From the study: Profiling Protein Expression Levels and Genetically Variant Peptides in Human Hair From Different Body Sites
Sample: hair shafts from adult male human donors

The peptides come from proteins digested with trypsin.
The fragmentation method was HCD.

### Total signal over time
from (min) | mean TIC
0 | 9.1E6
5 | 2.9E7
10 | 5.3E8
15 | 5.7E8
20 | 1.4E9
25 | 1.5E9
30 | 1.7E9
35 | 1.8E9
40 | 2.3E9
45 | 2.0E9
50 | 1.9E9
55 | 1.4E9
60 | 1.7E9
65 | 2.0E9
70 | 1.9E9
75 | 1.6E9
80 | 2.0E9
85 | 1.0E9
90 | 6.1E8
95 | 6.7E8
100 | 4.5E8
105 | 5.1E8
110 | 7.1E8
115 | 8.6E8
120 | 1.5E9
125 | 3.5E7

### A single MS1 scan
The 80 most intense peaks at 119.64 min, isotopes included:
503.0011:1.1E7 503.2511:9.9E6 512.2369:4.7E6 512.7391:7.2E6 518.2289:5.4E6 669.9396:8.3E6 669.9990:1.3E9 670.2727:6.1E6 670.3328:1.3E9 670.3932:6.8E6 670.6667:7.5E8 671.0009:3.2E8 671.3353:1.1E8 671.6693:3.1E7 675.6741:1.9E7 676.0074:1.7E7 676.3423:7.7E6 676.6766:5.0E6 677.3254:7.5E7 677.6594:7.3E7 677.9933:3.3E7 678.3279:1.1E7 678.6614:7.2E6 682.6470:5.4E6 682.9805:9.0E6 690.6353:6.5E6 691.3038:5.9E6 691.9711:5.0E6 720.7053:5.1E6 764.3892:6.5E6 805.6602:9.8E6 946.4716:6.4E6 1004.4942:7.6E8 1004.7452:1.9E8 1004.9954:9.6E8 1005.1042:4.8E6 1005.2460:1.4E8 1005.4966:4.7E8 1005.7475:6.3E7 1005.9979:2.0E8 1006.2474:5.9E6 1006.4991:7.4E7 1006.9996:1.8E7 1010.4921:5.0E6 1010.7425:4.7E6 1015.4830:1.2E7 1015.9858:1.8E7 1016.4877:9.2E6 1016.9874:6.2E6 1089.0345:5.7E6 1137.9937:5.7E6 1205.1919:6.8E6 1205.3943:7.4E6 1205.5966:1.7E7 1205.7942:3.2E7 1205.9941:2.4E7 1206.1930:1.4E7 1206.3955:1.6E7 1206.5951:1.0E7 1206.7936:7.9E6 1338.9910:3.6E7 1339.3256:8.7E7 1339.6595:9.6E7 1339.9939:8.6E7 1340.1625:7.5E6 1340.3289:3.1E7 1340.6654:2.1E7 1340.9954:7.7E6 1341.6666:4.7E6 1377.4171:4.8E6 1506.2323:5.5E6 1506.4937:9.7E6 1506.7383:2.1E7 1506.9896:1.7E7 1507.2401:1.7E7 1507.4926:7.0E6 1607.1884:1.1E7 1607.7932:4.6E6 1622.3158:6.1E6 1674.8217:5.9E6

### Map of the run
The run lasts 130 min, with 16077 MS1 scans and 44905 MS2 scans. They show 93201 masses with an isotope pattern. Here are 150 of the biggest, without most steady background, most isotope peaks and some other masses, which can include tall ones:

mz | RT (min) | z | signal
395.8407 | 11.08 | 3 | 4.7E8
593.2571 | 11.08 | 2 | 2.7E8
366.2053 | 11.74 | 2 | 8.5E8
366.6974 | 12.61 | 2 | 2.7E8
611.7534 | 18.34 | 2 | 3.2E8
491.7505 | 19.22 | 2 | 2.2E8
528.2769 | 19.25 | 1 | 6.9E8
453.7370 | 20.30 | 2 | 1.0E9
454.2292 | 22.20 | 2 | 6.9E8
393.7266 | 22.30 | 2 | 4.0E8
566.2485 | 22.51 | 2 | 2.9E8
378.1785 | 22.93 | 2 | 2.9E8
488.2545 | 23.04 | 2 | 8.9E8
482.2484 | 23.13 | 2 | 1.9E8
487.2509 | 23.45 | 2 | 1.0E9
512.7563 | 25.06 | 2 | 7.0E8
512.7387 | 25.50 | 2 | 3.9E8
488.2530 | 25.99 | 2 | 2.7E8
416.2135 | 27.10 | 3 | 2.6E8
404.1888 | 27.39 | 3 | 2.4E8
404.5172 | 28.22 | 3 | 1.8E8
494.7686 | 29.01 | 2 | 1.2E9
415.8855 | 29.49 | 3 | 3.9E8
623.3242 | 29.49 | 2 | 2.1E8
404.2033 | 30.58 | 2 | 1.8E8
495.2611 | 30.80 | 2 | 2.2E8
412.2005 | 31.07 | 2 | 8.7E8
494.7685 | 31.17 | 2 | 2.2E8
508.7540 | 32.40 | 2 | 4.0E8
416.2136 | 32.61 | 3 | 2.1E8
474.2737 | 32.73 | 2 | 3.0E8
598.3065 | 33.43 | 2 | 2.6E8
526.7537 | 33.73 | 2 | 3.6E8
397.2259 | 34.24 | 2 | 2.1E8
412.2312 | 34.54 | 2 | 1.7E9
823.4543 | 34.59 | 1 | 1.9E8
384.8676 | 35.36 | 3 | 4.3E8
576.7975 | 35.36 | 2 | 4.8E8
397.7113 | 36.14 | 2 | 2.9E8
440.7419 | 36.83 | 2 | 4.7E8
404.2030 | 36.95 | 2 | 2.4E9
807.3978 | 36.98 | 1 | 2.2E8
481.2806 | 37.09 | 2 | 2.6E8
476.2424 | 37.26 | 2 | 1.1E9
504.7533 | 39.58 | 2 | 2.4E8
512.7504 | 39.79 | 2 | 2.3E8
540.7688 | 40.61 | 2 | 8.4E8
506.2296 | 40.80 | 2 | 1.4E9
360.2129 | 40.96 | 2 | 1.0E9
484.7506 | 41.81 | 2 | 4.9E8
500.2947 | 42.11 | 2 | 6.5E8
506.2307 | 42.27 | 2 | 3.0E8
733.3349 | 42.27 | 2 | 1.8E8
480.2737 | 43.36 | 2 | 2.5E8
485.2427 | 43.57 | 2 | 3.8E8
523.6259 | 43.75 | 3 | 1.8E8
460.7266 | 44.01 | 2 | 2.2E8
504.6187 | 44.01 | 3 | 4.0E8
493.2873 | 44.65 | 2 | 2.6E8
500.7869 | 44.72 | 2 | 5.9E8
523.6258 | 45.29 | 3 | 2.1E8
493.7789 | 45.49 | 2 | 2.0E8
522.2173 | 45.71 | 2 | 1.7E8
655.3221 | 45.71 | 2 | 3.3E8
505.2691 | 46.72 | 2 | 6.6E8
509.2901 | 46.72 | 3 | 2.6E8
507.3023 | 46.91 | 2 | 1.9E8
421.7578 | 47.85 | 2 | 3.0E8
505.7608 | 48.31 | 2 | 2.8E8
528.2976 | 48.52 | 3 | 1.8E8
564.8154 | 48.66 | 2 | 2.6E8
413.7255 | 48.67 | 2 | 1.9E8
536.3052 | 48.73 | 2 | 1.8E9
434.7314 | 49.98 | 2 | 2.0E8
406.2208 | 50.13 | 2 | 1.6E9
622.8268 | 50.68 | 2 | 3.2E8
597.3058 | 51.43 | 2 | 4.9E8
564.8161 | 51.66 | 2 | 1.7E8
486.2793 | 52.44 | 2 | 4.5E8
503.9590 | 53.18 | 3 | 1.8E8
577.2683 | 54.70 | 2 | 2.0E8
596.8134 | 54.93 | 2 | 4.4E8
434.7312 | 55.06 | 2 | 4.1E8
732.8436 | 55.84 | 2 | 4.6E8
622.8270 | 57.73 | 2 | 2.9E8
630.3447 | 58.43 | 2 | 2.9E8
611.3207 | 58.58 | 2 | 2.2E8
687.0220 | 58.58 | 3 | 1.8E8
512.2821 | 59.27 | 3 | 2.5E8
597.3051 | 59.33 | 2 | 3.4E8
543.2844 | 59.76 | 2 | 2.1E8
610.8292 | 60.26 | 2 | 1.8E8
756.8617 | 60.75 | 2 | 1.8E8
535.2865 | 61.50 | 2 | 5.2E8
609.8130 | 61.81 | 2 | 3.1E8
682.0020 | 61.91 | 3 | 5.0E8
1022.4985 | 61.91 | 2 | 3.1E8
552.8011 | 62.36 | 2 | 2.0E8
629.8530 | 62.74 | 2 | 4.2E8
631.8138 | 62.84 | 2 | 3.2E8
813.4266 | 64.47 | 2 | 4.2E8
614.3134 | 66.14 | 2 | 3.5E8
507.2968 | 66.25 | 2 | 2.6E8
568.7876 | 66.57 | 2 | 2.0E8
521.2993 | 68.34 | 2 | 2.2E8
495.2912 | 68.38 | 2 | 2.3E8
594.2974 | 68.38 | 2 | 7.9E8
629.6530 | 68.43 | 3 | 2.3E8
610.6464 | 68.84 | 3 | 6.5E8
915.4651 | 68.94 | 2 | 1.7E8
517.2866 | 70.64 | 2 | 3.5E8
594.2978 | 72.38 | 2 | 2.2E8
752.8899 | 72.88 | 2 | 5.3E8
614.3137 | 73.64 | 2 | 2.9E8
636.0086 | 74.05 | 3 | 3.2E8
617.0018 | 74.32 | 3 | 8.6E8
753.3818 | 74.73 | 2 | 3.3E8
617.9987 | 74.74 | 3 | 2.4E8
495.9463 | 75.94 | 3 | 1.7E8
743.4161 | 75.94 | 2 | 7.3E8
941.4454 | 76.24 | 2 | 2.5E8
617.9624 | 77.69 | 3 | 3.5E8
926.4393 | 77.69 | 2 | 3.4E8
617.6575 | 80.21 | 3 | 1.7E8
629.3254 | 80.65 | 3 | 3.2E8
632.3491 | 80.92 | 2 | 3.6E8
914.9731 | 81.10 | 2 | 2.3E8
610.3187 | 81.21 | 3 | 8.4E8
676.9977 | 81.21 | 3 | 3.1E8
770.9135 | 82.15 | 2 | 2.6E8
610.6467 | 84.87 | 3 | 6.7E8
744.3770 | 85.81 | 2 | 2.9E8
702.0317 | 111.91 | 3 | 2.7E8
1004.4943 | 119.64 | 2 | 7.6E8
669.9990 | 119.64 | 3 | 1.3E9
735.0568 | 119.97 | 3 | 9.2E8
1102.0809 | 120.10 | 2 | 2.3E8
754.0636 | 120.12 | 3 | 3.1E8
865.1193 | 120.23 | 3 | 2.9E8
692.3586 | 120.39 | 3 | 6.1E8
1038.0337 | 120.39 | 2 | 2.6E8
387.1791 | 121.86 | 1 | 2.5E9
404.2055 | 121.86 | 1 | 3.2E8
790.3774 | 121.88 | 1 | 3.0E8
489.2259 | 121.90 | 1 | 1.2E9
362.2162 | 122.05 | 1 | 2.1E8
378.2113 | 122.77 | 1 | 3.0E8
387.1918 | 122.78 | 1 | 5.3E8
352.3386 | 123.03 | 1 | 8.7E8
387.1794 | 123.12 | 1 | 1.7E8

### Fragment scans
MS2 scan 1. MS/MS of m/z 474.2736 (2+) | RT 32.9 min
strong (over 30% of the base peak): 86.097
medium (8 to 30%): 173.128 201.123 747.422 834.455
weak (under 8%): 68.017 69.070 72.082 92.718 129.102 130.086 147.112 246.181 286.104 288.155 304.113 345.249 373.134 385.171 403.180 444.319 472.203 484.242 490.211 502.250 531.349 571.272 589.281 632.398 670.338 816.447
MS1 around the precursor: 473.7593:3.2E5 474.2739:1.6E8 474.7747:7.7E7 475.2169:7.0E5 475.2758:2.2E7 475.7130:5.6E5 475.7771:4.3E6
Candidate peptides: {"LSSVDSVLK": "98%"}
Protein: Nck-associated protein 1 (NCKAP1, Q9Y2A7)
Fragment matches: 147.112 y1 | 747.422 y7 | 834.455 y8 | 201.123 b2 | 288.155 b3 | 502.250 b5 | 589.281 b6 | 129.102 y1-H2O | 130.086 y1-NH3 | 816.447 y8-H2O | 484.242 b5-H2O | 571.272 b6-H2O | 670.338 b7-H2O | 173.128 a2 | 72.082 imm. V | 86.097 imm. L/I

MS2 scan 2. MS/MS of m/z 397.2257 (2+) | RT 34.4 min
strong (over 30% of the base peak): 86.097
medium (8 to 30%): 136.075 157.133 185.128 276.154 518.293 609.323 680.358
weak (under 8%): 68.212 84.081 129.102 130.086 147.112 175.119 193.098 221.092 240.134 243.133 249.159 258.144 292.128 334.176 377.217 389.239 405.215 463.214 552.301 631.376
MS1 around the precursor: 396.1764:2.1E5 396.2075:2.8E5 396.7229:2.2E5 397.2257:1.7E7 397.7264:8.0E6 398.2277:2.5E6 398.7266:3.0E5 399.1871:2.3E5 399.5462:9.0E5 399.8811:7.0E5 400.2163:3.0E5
Candidate peptides: {"LAGYLEK": "99%"}
Protein: Keratin, type I cuticular Ha5 (KRT35, Q92764) (or a close relative)
Fragment matches: 147.112 y1 | 276.154 y2 | 389.239 y3 | 552.301 y4 | 609.323 y5 | 680.358 y6 | 185.128 b2 | 405.215 b4 | 518.293 b5 | 129.102 y1-H2O | 130.086 y1-NH3 | 258.144 y2-H2O | 157.133 a2 | 377.217 a4 | 193.098 int(GY-CO) | 221.092 int(GY) | 243.133 int(LE) | 292.128 int(AGY) | 334.176 int(GYL) | 463.214 int(GYLE) | 84.081 imm. K-NH3 | 86.097 imm. L/I | 136.075 imm. Y

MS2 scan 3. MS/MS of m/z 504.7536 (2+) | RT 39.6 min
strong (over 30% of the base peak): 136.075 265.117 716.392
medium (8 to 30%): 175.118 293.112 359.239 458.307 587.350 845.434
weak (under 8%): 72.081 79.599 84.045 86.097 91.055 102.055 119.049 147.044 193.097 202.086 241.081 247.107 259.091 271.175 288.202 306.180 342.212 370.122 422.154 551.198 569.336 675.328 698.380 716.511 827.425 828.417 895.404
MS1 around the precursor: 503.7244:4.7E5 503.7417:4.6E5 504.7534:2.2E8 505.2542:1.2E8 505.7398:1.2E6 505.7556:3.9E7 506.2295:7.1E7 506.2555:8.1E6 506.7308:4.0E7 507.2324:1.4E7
Candidate peptides: {"YEEEVALR": "99%"}
Protein: Keratin, type II cuticular Hb3 (KRT83, P78385) (or a close relative)
Fragment matches: 175.118 y1 | 288.202 y2 | 359.239 y3 | 458.307 y4 | 587.350 y5 | 716.392 y6 | 845.434 y7 | 293.112 b2 | 422.154 b3 | 551.198 b4 | 271.175 y2-NH3 | 342.212 y3-NH3 | 569.336 y5-H2O | 698.380 y6-H2O | 827.425 y7-H2O | 265.117 a2 | 241.081 int(EE-H2O) | 259.091 int(EE) | 72.081 imm. V | 84.045 imm. E-H2O | 86.097 imm. L/I | 102.055 imm. E | 136.075 imm. Y

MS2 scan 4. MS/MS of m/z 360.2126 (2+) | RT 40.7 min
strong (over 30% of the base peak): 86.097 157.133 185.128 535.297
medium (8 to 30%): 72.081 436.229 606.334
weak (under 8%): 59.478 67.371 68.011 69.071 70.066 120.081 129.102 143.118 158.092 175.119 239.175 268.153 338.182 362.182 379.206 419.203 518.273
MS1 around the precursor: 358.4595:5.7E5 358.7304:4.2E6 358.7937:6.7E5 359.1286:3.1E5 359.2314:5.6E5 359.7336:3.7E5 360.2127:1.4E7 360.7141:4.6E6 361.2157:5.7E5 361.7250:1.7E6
Candidate peptides: {"IAVGGFR": "99%"}
Protein: Keratin, type II cuticular Hb5 (KRT85, P78386) (or a close relative)
Fragment matches: 175.119 y1 | 379.206 y3 | 436.229 y4 | 535.297 y5 | 268.153 y5²⁺ | 606.334 y6 | 185.128 b2 | 158.092 y1-NH3 | 362.182 y3-NH3 | 419.203 y4-NH3 | 518.273 y5-NH3 | 157.133 a2 | 72.081 imm. V | 86.097 imm. L/I | 120.081 imm. F

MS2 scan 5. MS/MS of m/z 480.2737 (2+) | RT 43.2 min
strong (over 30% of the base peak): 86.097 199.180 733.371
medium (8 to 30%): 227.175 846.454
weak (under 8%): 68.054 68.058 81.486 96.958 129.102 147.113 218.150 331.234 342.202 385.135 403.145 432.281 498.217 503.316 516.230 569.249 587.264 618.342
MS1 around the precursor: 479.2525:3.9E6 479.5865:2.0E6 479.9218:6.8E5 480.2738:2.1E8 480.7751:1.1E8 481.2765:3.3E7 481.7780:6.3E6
Candidate peptides: {"LLDDATLAK": "99%"}
Protein: Keratin, type I cuticular Ha8 (KRT38, O76015) (or a close relative)
Fragment matches: 147.113 y1 | 218.150 y2 | 331.234 y3 | 432.281 y4 | 503.316 y5 | 618.342 y6 | 733.371 y7 | 846.454 y8 | 227.175 b2 | 342.202 b3 | 129.102 y1-H2O | 199.180 a2 | 403.145 int(DDAT) | 86.097 imm. L/I

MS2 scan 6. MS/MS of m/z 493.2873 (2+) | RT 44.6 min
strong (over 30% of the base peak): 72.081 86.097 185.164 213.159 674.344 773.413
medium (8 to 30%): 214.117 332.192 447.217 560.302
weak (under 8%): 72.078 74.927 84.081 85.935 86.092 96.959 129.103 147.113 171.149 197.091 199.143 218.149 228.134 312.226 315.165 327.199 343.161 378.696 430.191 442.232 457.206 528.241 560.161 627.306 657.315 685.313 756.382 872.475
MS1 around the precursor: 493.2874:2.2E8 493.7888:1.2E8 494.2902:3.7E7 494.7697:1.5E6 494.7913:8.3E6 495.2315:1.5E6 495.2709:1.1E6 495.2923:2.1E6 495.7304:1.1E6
Candidate peptides: {"LVVNIDNAK": "99%"}
Protein: Keratin, type I cuticular Ha4 (KRT34, O76011) (or a close relative)
Fragment matches: 147.113 y1 | 218.149 y2 | 332.192 y3 | 447.217 y4 | 560.302 y5 | 674.344 y6 | 773.413 y7 | 872.475 y8 | 213.159 b2 | 312.226 b3 | 129.103 y1-H2O | 315.165 y3-NH3 | 430.191 y4-NH3 | 657.315 y6-NH3 | 756.382 y7-NH3 | 378.696 y7-NH3²⁺ | 185.164 a2 | 171.149 int(VV-CO) | 199.143 int(VV) | 214.117 int(VN) | 228.134 int(NI) | 327.199 int(VNI) | 343.161 int(NID) | 72.081 imm. V | 84.081 imm. K-NH3 | 86.097 imm. L/I

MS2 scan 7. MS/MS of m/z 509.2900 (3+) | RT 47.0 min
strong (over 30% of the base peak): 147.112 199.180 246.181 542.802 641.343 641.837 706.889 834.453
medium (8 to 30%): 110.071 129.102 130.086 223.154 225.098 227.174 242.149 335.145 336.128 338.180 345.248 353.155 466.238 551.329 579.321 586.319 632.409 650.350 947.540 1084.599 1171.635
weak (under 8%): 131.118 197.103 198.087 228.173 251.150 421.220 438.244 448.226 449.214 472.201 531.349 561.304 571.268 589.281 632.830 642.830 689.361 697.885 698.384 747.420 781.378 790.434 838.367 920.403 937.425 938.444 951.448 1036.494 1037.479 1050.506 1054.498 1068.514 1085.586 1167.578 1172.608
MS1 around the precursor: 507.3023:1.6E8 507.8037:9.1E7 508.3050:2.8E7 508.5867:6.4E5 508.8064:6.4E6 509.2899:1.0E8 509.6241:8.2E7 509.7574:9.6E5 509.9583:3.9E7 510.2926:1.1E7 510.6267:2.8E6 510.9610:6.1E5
Candidate peptides: {"ILQSHISDTSVVVK": "99%"}
Protein: Keratin, type II cuticular Hb1 (KRT81, Q14533) (or a close relative)
Fragment matches: 147.112 y1 | 246.181 y2 | 345.248 y3 | 531.349 y5 | 747.420 y7 | 834.453 y8 | 947.540 y9 | 1084.599 y10 | 542.802 y10²⁺ | 1171.635 y11 | 586.319 y11²⁺ | 650.350 y12²⁺ | 706.889 y13²⁺ | 227.174 b2 | 579.321 b5 | 129.102 y1-H2O | 130.086 y1-NH3 | 641.343 y12-H2O²⁺ | 641.837 y12-NH3²⁺ | 697.885 y13-H2O²⁺ | 199.180 a2 | 551.329 a5 | 197.103 int(SH-CO) | 223.154 int(HI-CO) | 225.098 int(SH) | 242.149 int(LQ) | 251.150 int(HI) | 335.145 int(QSH-H2O) | 338.180 int(SHI) | 353.155 int(QSH) | 466.238 int(LQSH) | 110.071 imm. H | 698.384 y13-H2O²⁺ iso1

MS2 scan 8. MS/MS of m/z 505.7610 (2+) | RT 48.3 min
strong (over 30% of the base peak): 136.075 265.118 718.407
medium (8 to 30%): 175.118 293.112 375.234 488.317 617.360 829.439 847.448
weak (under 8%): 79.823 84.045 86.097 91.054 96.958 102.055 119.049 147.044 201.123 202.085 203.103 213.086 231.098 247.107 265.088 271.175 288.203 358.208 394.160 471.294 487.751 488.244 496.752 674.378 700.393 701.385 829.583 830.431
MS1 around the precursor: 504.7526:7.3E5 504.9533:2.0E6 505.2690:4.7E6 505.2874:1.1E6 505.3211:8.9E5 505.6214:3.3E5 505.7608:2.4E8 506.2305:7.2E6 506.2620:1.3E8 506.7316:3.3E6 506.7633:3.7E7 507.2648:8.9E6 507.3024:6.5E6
Candidate peptides: {"YETELSLR": "99%"}
Protein: Keratin, type I cuticular Ha3-I (KRT33A, O76009) (or a close relative)
Fragment matches: 175.118 y1 | 288.203 y2 | 375.234 y3 | 488.317 y4 | 617.360 y5 | 718.407 y6 | 847.448 y7 | 293.112 b2 | 394.160 b3 | 271.175 y2-NH3 | 358.208 y3-NH3 | 471.294 y4-NH3 | 700.393 y6-H2O | 701.385 y6-NH3 | 829.439 y7-H2O | 830.431 y7-NH3 | 265.118 a2 | 496.752 prec-H2O²⁺ | 201.123 int(LS) | 203.103 int(ET-CO) | 213.086 int(ET-H2O) | 231.098 int(ET) | 84.045 imm. E-H2O | 86.097 imm. L/I | 102.055 imm. E | 136.075 imm. Y

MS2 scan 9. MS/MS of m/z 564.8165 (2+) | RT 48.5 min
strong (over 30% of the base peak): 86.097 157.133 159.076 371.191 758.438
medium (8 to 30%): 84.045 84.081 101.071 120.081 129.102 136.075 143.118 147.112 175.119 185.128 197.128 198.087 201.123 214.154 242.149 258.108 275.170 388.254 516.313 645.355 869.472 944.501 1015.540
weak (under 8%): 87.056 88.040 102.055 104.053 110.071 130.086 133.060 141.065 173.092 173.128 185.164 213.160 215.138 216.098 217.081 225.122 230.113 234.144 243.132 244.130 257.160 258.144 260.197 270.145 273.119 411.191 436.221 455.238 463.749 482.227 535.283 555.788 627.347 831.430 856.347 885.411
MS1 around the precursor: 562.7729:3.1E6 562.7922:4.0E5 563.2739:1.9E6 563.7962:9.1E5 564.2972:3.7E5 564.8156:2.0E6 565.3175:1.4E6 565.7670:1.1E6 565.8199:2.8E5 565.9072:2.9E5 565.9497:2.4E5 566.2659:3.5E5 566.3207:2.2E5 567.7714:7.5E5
Candidate peptides: {"LAE[Carbamidomethyl]LEGALQK": "85%"}
Protein: Keratin, type II cuticular Hb6 (KRT86, O43790) (or a close relative)
Fragment matches: 147.112 y1 | 275.170 y2 | 388.254 y3 | 516.313 y5 | 645.355 y6 | 758.438 y7 | 944.501 y8 | 1015.540 y9 | 185.128 b2 | 371.191 b3 | 129.102 y1-H2O | 130.086 y1-NH3 | 257.160 y2-H2O | 258.144 y2-NH3 | 627.347 y6-H2O | 463.749 y8-H2O²⁺ | 157.133 a2 | 214.154 int(LQ-CO) | 215.138 int(LE-CO) | 225.122 int(LE-H2O) | 230.113 int(AE[Carbamidomethyl]-CO) | 242.149 int(LQ) | 243.132 int(LE) | 258.108 int(AE[Carbamidomethyl]) | 84.045 imm. E-H2O | 84.081 imm. K-NH3 | 86.097 imm. L/I | 101.071 imm. Q | 102.055 imm. E

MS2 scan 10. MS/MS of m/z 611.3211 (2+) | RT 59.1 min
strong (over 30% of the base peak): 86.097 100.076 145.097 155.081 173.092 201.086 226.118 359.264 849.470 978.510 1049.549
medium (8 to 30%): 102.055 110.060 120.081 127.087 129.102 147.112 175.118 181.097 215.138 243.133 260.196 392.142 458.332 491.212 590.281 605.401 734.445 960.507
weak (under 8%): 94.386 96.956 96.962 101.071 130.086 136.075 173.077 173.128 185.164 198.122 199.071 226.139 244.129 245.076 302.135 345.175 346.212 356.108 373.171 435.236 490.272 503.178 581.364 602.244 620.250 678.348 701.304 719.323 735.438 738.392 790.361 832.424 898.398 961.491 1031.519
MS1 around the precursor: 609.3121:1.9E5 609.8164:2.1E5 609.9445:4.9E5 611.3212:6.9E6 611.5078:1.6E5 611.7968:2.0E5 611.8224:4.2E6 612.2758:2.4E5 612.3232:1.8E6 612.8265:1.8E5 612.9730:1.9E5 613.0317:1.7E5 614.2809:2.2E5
Candidate peptides: {"TAAEN[Deamidated]EFVVLK": "99%"}
Protein: Keratin, type II cytoskeletal 7 (KRT7, P08729) (or a close relative)
Fragment matches: 147.112 y1 | 260.196 y2 | 359.264 y3 | 458.332 y4 | 605.401 y5 | 734.445 y6 | 849.470 y7 | 978.510 y8 | 1049.549 y9 | 173.092 b2 | 244.129 b3 | 373.171 b4 | 129.102 y1-H2O | 130.086 y1-NH3 | 960.507 y8-H2O | 961.491 y8-NH3 | 155.081 b2-H2O | 226.118 b3-H2O | 145.097 a2 | 345.175 a4 | 201.086 int(AE) | 245.076 int(EN[Deamidated]) | 346.212 int(FVV) | 392.142 int(N[Deamidated]EF) | 491.212 int(N[Deamidated]EFV) | 86.097 imm. L/I | 102.055 imm. E | 120.081 imm. F

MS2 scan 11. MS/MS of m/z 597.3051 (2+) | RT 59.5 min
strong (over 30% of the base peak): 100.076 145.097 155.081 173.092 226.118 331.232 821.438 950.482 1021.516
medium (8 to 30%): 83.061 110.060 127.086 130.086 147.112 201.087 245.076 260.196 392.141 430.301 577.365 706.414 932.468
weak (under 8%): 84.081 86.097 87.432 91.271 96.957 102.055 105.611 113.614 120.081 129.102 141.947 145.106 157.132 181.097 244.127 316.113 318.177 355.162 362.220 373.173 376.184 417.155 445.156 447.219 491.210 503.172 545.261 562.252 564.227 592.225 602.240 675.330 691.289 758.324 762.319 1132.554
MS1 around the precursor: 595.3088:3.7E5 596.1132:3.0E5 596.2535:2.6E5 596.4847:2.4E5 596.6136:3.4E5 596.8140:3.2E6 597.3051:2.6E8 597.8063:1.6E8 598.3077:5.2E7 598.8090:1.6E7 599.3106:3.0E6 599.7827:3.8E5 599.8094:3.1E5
Candidate peptides: {"TAAEN[Deamidated]EFVALK": "99%"}
Protein: Keratin, type II cytoskeletal 75 (KRT75, O95678) (or a close relative)
Fragment matches: 147.112 y1 | 260.196 y2 | 331.232 y3 | 430.301 y4 | 577.365 y5 | 706.414 y6 | 821.438 y7 | 950.482 y8 | 1021.516 y9 | 173.092 b2 | 244.127 b3 | 373.173 b4 | 129.102 y1-H2O | 130.086 y1-NH3 | 932.468 y8-H2O | 155.081 b2-H2O | 226.118 b3-H2O | 355.162 b4-H2O | 145.097 a2 | 201.087 int(AE) | 245.076 int(EN[Deamidated]) | 316.113 int(AEN[Deamidated]) | 376.184 int(EFV) | 392.141 int(N[Deamidated]EF) | 445.156 int(AEN[Deamidated]E) | 447.219 int(EFVA) | 491.210 int(N[Deamidated]EFV) | 84.081 imm. K-NH3 | 86.097 imm. L/I | 102.055 imm. E | 120.081 imm. F

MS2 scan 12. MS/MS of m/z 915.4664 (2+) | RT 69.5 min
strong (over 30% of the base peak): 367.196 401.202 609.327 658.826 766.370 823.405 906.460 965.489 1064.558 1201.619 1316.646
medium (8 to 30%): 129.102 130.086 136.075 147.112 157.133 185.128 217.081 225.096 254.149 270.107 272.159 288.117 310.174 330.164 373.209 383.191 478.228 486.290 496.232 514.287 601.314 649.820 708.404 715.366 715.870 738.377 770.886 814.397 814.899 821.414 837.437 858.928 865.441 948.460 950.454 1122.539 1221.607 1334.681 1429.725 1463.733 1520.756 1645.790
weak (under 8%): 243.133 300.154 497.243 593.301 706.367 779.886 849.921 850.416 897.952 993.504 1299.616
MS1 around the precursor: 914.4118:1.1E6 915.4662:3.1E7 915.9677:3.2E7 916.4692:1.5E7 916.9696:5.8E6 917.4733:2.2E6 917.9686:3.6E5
Candidate peptides: {"LASELDHVQEVLEGYK": "99%"}
Fragment matches: 147.112 y1 | 310.174 y2 | 367.196 y3 | 496.232 y4 | 609.327 y5 | 837.437 y7 | 965.489 y8 | 1064.558 y9 | 1201.619 y10 | 601.314 y10²⁺ | 1316.646 y11 | 658.826 y11²⁺ | 1429.725 y12 | 715.366 y12²⁺ | 779.886 y13²⁺ | 1645.790 y14 | 823.405 y14²⁺ | 858.928 y15²⁺ | 185.128 b2 | 272.159 b3 | 401.202 b4 | 514.287 b5 | 766.370 b7 | 865.441 b8 | 993.504 b9 | 1122.539 b10 | 1221.607 b11 | 1334.681 b12 | 1463.733 b13 | 1520.756 b14 | 129.102 y1-H2O | 130.086 y1-NH3 | 478.228 y4-H2O | 948.460 y8-NH3 | 1299.616 y11-NH3 | 649.820 y11-H2O²⁺ | 706.367 y12-H2O²⁺ | 770.886 y13-H2O²⁺ | 814.397 y14-H2O²⁺ | 814.899 y14-NH3²⁺ | 849.921 y15-H2O²⁺ | 850.416 y15-NH3²⁺ | 254.149 b3-H2O | 383.191 b4-H2O | 157.133 a2 | 373.209 a4 | 486.290 a5 | 738.377 a7 | 906.460 prec-H2O²⁺ | 217.081 int(SE) | 243.133 int(EL) | 270.107 int(ASE-H2O) | 288.117 int(ASE) | 300.154 int(LEG) | 330.164 int(SEL) | 136.075 imm. Y | 715.870 y12²⁺ iso1

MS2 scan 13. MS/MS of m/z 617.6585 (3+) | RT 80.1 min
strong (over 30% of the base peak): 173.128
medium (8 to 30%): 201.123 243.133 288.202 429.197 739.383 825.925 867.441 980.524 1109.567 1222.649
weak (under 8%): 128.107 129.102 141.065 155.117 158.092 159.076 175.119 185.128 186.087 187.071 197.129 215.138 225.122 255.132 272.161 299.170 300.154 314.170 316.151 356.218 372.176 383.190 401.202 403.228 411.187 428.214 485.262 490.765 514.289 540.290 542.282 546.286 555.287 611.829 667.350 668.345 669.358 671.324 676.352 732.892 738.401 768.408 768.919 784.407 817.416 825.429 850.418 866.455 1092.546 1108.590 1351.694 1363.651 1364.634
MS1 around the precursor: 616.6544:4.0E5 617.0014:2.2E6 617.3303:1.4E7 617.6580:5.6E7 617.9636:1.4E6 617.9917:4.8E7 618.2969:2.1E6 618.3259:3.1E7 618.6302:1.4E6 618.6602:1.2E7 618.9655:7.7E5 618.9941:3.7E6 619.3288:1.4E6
Candidate peptides: {"TVN[Deamidated]ALEIELQAQHN[Deamidated]LR": "99%"}
Protein: Keratin, type I cuticular Ha3-II (KRT33B, Q14525) (or a close relative)
Fragment matches: 175.119 y1 | 288.202 y2 | 403.228 y3 | 540.290 y4 | 668.345 y5 | 739.383 y6 | 867.441 y7 | 980.524 y8 | 490.765 y8²⁺ | 1109.567 y9 | 555.287 y9²⁺ | 1222.649 y10 | 611.829 y10²⁺ | 1351.694 y11 | 676.352 y11²⁺ | 732.892 y12²⁺ | 768.408 y13²⁺ | 825.925 y14²⁺ | 201.123 b2 | 316.151 b3 | 158.092 y1-NH3 | 850.418 y7-NH3 | 1092.546 y9-NH3 | 546.286 y9-H2O²⁺ | 667.350 y11-H2O²⁺ | 817.416 y14-NH3²⁺ | 866.455 y15-H2O²⁺ | 173.128 a2 | 159.076 int(N[Deamidated]A-CO) | 185.128 int(AL) | 187.071 int(N[Deamidated]A) | 215.138 int(LE-CO) | 225.122 int(LE-H2O) | 243.133 int(LE) | 300.154 int(N[Deamidated]AL) | 314.170 int(ALE) | 356.218 int(LEI) | 372.176 int(EIE) | 429.197 int(N[Deamidated]ALE) | 485.262 int(LEIE)

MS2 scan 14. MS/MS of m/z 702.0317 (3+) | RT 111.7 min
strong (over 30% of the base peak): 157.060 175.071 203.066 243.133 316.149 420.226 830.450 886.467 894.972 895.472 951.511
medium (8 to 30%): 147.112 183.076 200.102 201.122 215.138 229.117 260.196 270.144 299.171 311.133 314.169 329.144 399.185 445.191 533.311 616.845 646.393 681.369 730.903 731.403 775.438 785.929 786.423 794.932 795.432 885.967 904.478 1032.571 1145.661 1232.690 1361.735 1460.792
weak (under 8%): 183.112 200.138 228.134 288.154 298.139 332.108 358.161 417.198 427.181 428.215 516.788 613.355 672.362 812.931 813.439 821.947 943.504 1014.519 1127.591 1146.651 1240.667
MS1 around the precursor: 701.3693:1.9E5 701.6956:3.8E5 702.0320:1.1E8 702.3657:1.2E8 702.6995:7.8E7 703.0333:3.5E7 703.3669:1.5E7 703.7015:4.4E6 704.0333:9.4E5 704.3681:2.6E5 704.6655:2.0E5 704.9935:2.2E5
Candidate peptides: {"SDLEAQVESLKEELLC[Carbamidomethyl]LK": "50%", "SDLEAQVESLKEELIC[Carbamidomethyl]LK": "50%"}
Protein: Keratin, type I cuticular Ha1 (KRT31, Q15323) (or a close relative)
Fragment matches, assuming the first: 147.112 y1 | 260.196 y2 | 420.226 y3 | 533.311 y4 | 646.393 y5 | 775.438 y6 | 904.478 y7 | 1032.571 y8 | 516.788 y8²⁺ | 1145.661 y9 | 1232.690 y10 | 616.845 y10²⁺ | 1361.735 y11 | 681.369 y11²⁺ | 1460.792 y12 | 730.903 y12²⁺ | 794.932 y13²⁺ | 830.450 y14²⁺ | 894.972 y15²⁺ | 951.511 y16²⁺ | 203.066 b2 | 316.149 b3 | 445.191 b4 | 886.467 y7-H2O | 672.362 y11-H2O²⁺ | 785.929 y13-H2O²⁺ | 786.423 y13-NH3²⁺ | 885.967 y15-H2O²⁺ | 298.139 b3-H2O | 427.181 b4-H2O | 175.071 a2 | 288.154 a3 | 417.198 a4 | 183.112 int(SL-H2O) | 200.102 int(AQ) | 200.138 int(QV-CO) | 201.122 int(SL) | 215.138 int(LE-CO) | 228.134 int(QV) | 229.117 int(DL) | 243.133 int(LE) | 299.171 int(AQV) | 311.133 int(EAQ-H2O) | 314.169 int(LEA) | 329.144 int(EAQ) | 358.161 int(DLE) | 428.215 int(EAQV) | 731.403 y12²⁺ iso1 | 795.432 y13²⁺ iso1 | 895.472 y15²⁺ iso1

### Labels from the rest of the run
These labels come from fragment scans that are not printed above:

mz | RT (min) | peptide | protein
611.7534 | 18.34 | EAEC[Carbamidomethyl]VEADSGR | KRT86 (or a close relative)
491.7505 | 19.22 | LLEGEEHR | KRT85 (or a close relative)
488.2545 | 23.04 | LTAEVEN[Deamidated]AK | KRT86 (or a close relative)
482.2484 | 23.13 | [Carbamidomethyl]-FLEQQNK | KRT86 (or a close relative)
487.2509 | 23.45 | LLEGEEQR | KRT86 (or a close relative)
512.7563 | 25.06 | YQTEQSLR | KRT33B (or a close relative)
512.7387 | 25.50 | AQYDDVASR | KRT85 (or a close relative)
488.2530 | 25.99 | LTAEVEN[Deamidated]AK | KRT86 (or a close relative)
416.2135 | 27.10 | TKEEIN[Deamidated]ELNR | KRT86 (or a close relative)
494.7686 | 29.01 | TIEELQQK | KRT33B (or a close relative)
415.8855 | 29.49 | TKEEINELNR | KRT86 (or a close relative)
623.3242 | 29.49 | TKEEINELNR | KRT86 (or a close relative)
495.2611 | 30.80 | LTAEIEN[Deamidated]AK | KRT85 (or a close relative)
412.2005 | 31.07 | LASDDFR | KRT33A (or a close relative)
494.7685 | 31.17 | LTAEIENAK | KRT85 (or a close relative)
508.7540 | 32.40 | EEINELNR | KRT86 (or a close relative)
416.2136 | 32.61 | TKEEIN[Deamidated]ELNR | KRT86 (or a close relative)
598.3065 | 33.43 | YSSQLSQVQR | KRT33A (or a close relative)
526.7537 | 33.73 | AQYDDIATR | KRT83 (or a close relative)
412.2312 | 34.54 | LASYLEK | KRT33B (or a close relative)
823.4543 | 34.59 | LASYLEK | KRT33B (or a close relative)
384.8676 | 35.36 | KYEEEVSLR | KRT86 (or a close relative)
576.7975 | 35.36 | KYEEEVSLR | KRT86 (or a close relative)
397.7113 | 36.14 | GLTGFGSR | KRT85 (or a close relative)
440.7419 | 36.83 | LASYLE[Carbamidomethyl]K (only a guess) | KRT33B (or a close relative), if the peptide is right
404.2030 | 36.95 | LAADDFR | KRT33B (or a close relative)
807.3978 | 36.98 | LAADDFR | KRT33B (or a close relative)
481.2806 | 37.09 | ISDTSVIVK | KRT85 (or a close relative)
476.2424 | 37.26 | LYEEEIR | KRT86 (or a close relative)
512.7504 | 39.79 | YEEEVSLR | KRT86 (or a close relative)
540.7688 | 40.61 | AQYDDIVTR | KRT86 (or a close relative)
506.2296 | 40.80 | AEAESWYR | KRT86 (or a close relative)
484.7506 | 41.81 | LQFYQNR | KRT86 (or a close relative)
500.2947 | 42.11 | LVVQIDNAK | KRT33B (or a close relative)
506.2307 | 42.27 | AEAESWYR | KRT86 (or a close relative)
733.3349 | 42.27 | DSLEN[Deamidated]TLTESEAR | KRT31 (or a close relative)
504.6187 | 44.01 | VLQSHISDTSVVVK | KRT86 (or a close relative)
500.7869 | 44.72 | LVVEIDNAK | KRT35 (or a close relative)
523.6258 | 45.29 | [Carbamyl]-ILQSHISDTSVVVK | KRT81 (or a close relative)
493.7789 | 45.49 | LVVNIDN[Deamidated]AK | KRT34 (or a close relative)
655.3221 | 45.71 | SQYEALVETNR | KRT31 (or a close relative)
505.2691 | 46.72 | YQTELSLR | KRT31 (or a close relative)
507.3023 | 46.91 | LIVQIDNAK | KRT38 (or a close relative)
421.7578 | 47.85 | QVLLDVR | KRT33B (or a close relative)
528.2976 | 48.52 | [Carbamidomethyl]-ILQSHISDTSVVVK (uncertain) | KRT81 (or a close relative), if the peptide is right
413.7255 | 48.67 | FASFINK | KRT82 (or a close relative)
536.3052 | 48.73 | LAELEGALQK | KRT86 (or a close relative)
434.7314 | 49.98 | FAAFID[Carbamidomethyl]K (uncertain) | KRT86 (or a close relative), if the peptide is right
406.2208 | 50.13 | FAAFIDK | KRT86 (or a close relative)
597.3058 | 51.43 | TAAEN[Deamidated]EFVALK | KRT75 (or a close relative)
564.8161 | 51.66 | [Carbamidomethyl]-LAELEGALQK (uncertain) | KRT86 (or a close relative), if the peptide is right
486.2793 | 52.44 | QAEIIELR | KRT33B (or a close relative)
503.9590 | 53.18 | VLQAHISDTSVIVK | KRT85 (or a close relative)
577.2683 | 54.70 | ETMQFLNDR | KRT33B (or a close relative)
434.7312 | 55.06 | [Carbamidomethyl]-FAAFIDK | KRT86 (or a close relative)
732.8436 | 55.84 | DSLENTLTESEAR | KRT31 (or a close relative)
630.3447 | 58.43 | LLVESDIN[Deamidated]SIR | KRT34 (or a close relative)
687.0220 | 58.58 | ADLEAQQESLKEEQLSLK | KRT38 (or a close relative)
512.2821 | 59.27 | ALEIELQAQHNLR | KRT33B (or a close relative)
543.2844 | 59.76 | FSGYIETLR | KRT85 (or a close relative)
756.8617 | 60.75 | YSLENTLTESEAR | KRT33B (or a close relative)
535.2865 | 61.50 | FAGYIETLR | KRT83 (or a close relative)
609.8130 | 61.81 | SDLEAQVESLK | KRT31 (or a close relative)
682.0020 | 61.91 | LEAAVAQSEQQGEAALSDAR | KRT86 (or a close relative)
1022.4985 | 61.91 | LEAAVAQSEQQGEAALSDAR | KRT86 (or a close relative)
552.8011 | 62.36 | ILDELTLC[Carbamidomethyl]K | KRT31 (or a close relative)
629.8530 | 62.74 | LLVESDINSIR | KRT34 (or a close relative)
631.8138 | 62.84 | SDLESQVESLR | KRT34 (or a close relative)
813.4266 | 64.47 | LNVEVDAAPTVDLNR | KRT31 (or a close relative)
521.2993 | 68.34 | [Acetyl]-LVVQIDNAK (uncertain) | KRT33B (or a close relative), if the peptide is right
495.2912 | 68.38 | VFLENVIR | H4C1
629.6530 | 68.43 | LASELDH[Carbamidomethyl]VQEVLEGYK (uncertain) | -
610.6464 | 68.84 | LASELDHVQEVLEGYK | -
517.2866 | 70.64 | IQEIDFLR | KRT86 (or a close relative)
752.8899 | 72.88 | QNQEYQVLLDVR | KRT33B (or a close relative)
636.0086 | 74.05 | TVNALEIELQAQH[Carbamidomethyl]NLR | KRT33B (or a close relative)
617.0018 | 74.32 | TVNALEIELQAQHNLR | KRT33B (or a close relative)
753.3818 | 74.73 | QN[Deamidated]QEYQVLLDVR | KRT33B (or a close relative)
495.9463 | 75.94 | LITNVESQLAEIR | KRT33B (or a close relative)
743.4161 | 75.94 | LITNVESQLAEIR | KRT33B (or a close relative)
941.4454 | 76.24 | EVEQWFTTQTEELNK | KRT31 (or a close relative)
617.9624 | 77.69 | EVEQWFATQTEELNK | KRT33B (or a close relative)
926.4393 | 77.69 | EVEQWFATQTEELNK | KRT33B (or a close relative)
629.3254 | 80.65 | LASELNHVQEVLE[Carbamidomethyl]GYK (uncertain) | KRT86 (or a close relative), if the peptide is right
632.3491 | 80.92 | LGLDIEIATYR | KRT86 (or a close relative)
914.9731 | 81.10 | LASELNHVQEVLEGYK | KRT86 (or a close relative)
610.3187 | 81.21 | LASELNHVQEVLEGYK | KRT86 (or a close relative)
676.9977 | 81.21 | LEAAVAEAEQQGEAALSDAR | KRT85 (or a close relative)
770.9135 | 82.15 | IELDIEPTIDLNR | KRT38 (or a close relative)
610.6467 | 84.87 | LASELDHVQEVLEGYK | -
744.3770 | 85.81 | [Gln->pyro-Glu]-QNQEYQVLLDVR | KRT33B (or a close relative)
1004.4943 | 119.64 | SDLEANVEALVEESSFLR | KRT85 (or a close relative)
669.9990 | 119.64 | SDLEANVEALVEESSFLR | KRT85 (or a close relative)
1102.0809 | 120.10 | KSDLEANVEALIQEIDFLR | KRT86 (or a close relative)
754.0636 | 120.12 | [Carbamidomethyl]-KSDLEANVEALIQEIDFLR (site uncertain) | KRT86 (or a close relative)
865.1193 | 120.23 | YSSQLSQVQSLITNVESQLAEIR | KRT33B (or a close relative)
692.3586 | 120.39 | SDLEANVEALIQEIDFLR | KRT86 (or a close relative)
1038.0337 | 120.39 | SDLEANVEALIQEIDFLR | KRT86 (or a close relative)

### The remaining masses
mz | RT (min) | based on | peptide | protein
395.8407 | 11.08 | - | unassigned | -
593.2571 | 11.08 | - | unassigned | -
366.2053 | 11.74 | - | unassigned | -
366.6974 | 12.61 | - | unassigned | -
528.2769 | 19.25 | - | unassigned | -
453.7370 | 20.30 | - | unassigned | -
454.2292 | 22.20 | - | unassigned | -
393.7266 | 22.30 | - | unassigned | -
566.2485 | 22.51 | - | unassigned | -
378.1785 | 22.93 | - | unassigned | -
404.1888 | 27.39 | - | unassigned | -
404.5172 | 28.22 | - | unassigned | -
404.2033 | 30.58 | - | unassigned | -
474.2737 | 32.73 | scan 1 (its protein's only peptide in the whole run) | LSSVDSVLK | NCKAP1 (rests on one peptide)
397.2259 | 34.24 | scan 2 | LAGYLEK | KRT35 (or a close relative)
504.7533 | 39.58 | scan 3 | YEEEVALR | KRT83 (or a close relative)
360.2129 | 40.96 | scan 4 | IAVGGFR | KRT85 (or a close relative)
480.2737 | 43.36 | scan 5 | LLDDATLAK | KRT38 (or a close relative)
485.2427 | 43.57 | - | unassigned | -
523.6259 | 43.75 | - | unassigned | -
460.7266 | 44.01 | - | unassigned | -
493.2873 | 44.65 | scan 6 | LVVNIDNAK | KRT34 (or a close relative)
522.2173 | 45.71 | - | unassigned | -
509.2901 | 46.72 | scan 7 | ILQSHISDTSVVVK | KRT81 (or a close relative)
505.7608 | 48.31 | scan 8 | YETELSLR | KRT33A (or a close relative)
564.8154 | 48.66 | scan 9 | LAE[Carbamidomethyl]LEGALQK | KRT86 (or a close relative)
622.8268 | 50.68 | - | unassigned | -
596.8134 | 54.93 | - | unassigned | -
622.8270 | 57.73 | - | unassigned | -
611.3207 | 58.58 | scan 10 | TAAEN[Deamidated]EFVVLK | KRT7 (or a close relative)
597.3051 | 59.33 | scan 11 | TAAEN[Deamidated]EFVALK | KRT75 (or a close relative)
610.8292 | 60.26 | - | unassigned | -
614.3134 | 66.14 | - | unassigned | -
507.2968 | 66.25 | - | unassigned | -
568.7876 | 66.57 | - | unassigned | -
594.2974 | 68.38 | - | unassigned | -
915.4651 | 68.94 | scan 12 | LASELDHVQEVLEGYK | -
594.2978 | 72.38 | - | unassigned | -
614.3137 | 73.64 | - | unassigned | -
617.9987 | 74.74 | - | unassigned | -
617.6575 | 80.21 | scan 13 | TVN[Deamidated]ALEIELQAQHN[Deamidated]LR | KRT33B (or a close relative)
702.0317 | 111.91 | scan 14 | SDLEAQVESLKEELLC[Carbamidomethyl]LK (I or L uncertain) | KRT31 (or a close relative)
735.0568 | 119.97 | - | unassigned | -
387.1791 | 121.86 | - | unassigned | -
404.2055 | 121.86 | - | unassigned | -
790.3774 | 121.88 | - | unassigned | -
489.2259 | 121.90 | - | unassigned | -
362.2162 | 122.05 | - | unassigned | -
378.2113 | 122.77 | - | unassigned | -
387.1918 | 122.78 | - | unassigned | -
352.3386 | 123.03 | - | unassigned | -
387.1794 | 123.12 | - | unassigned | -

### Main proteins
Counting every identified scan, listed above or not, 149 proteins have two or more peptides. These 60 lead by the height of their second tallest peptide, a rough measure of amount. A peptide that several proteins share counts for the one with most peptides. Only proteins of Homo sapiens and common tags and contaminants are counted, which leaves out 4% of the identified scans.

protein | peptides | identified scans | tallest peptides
Keratin, type I cuticular Ha3-II (KRT33B, Q14525) | 125 | 3589 | 2.4E9 1.7E9 1.2E9
Keratin, type II cuticular Hb6 (KRT86, O43790) | 151 | 5257 | 1.8E9 1.6E9 1.4E9
Keratin, type II cuticular Hb5 (KRT85, P78386) | 52 | 1152 | 1.3E9 1.0E9 3.9E8
Keratin, type I cuticular Ha1 (KRT31, Q15323) | 33 | 1168 | 6.6E8 4.6E8 4.2E8
Keratin, type II cuticular Hb3 (KRT83, P78385) | 17 | 209 | 5.2E8 3.9E8 3.6E8
Keratin, type I cuticular Ha4 (KRT34, O76011) | 27 | 571 | 4.2E8 3.2E8 2.6E8
Keratin, type I cuticular Ha3-I (KRT33A, O76009) | 20 | 248 | 8.7E8 2.8E8 2.6E8
Keratin, type I cuticular Ha8 (KRT38, O76015) | 47 | 563 | 2.9E8 2.6E8 2.5E8
Keratin, type I cuticular Ha5 (KRT35, Q92764) | 23 | 218 | 5.9E8 2.1E8 5.8E7
Keratin, type II cuticular Hb2 (KRT82, Q9NSB4) | 23 | 195 | 1.9E8 1.3E8 7.7E7
Keratin, type II cytoskeletal 75 (KRT75, O95678) | 3 | 142 | 4.9E8 1.3E8 2.0E7
Keratin, type II cuticular Hb1 (KRT81, Q14533) | 6 | 350 | 2.6E8 1.1E8 1.7E7
Histone H2B type 1-D (H2BC5, P58876) (or a close relative) | 8 | 65 | 1.5E8 1.1E8 2.4E7
Histone H4 (H4C1, P62805) | 10 | 89 | 2.3E8 8.4E7 3.1E7
Histone H2A type 1-A (H2AC1, Q96QV6) (or a close relative) | 4 | 56 | 5.5E7 4.7E7 7.8E6
Keratin-associated protein 13-2 (KRTAP13-2, Q52LG2) | 5 | 15 | 6.3E7 4.2E7 3.7E6
Keratin, type I cuticular Ha2 (KRT32, Q14532) | 22 | 134 | 4.4E7 3.9E7 3.8E7
Keratin, type I cuticular Ha7 (KRT37, O76014) | 6 | 64 | 6.1E7 3.9E7 2.2E7
V-set and immunoglobulin domain-containing protein 8 (VSIG8, P0DPA2) | 14 | 127 | 6.7E7 3.8E7 3.0E7
Keratin, type II cytoskeletal 7 (KRT7, P08729) (or a close relative) | 3 | 54 | 2.2E8 3.7E7 2.6E6
Histone H3.3 (H3-3A, P84243) (or a close relative) | 6 | 19 | 5.4E7 3.7E7 6.6E6
Ubiquitin-ribosomal protein eL40 fusion protein (UBA52, P62987) (or a close relative) | 4 | 28 | 2.0E7 2.0E7 1.2E7
Keratin, type I cytoskeletal 39 (KRT39, Q6A163) | 21 | 76 | 4.5E7 1.9E7 1.4E7
14-3-3 protein sigma (SFN, P31947) | 13 | 59 | 2.5E7 1.9E7 1.2E7
Calmodulin-like protein 3 (CALML3, P27482) | 7 | 36 | 2.0E7 1.8E7 4.5E6
Desmoglein-4 (DSG4, Q86SJ6) | 15 | 63 | 2.6E7 1.6E7 9.4E6
Glyceraldehyde-3-phosphate dehydrogenase (GAPDH, P04406) | 7 | 38 | 1.7E7 1.5E7 1.0E7
Desmoplakin (DSP, P15924) | 96 | 267 | 1.5E7 1.4E7 1.4E7
Junction plakoglobin (JUP, P14923) | 24 | 80 | 2.4E7 1.4E7 1.4E7
Galectin-3 (LGALS3, P17931) | 7 | 30 | 2.2E7 1.3E7 4.7E6
Dual specificity protein phosphatase 14 (DUSP14, O95147) | 7 | 18 | 1.4E7 1.3E7 3.2E6
Protein S100-A3 (S100A3, P33764) | 5 | 14 | 3.9E7 1.2E7 7.8E6
Plakophilin-1 (PKP1, Q13835) | 16 | 39 | 2.6E7 1.1E7 9.2E6
Methanethiol oxidase (SELENBP1, Q13228) | 21 | 91 | 1.2E7 1.0E7 7.4E6
Ferroxidase HEPHL1 (HEPHL1, Q6MZM0) | 12 | 31 | 1.3E7 8.3E6 7.2E6
Alpha-crystallin B chain (CRYAB, P02511) | 7 | 26 | 1.9E7 7.8E6 6.7E6
Heat shock-related 70 kDa protein 2 (HSPA2, P54652) | 9 | 27 | 7.1E6 6.9E6 3.6E6
Protein-glutamine gamma-glutamyltransferase E (TGM3, Q08188) | 12 | 36 | 1.5E7 6.8E6 5.9E6
Peroxiredoxin-6 (PRDX6, P30041) | 6 | 17 | 7.5E6 6.4E6 3.9E6
Fatty acid-binding protein 5 (FABP5, Q01469) | 3 | 16 | 1.7E7 6.2E6 3.4E6
Calcium homeostasis modulator protein 4 (CALHM4, Q5JW98) | 7 | 18 | 1.3E7 5.4E6 4.2E6
Protein S100-A6 (S100A6, P06703) | 3 | 5 | 1.0E7 5.4E6 9.5E5
Fatty acid-binding protein, adipocyte (FABP4, P15090) | 8 | 37 | 5.3E6 5.2E6 4.2E6
Keratin, type I cytoskeletal 40 (KRT40, Q6A162) | 6 | 10 | 6.5E6 5.1E6 4.6E6
Keratin-associated protein 19-5 (KRTAP19-5, Q3LI72) | 4 | 19 | 8.8E6 4.9E6 3.6E6
Tubulin alpha-1B chain (TUBA1B, P68363) (or a close relative) | 8 | 34 | 6.2E6 4.8E6 2.9E6
Annexin A2 (ANXA2, P07355) | 7 | 20 | 5.3E6 4.7E6 3.3E6
Actin, cytoplasmic 2 (ACTG1, P63261) (or a close relative) | 6 | 14 | 2.0E7 4.7E6 3.9E6
Plakophilin-3 (PKP3, Q9Y446) | 12 | 21 | 4.7E6 4.6E6 3.4E6
Keratin, type II cytoskeletal 6A (KRT6A, P02538) (or a close relative) | 7 | 19 | 4.3E7 4.5E6 3.4E6
Elongation factor 1-alpha 1 (EEF1A1, P68104) (or a close relative) | 7 | 11 | 6.7E6 4.5E6 2.5E6
Prelamin-A/C (LMNA, P02545) | 8 | 13 | 4.9E6 4.4E6 1.7E6
Serine protease 1 (PRSS1, P00760, Bos taurus), a common contaminant | 7 | 17 | 4.7E6 4.3E6 4.1E6
Non-selective voltage-gated ion channel VDAC2 (VDAC2, P45880) | 5 | 14 | 5.1E6 4.2E6 4.1E6
Keratin, type II cytoskeletal 1 (KRT1, P04264) | 12 | 35 | 7.4E6 4.1E6 3.2E6
Peptidyl-prolyl cis-trans isomerase A (PPIA, P62937) | 5 | 35 | 8.4E6 4.1E6 3.8E6
Tripartite motif-containing protein 29 (TRIM29, Q14134) | 9 | 15 | 4.8E6 4.0E6 2.4E6
Triosephosphate isomerase (TPI1, P60174) | 6 | 15 | 4.7E6 4.0E6 1.3E6
Cytosol aminopeptidase (LAP3, P28838) | 6 | 19 | 4.7E6 3.9E6 2.0E6
Calmodulin-like protein 5 (CALML5, Q9NZT1) | 5 | 10 | 5.7E6 3.9E6 3.9E6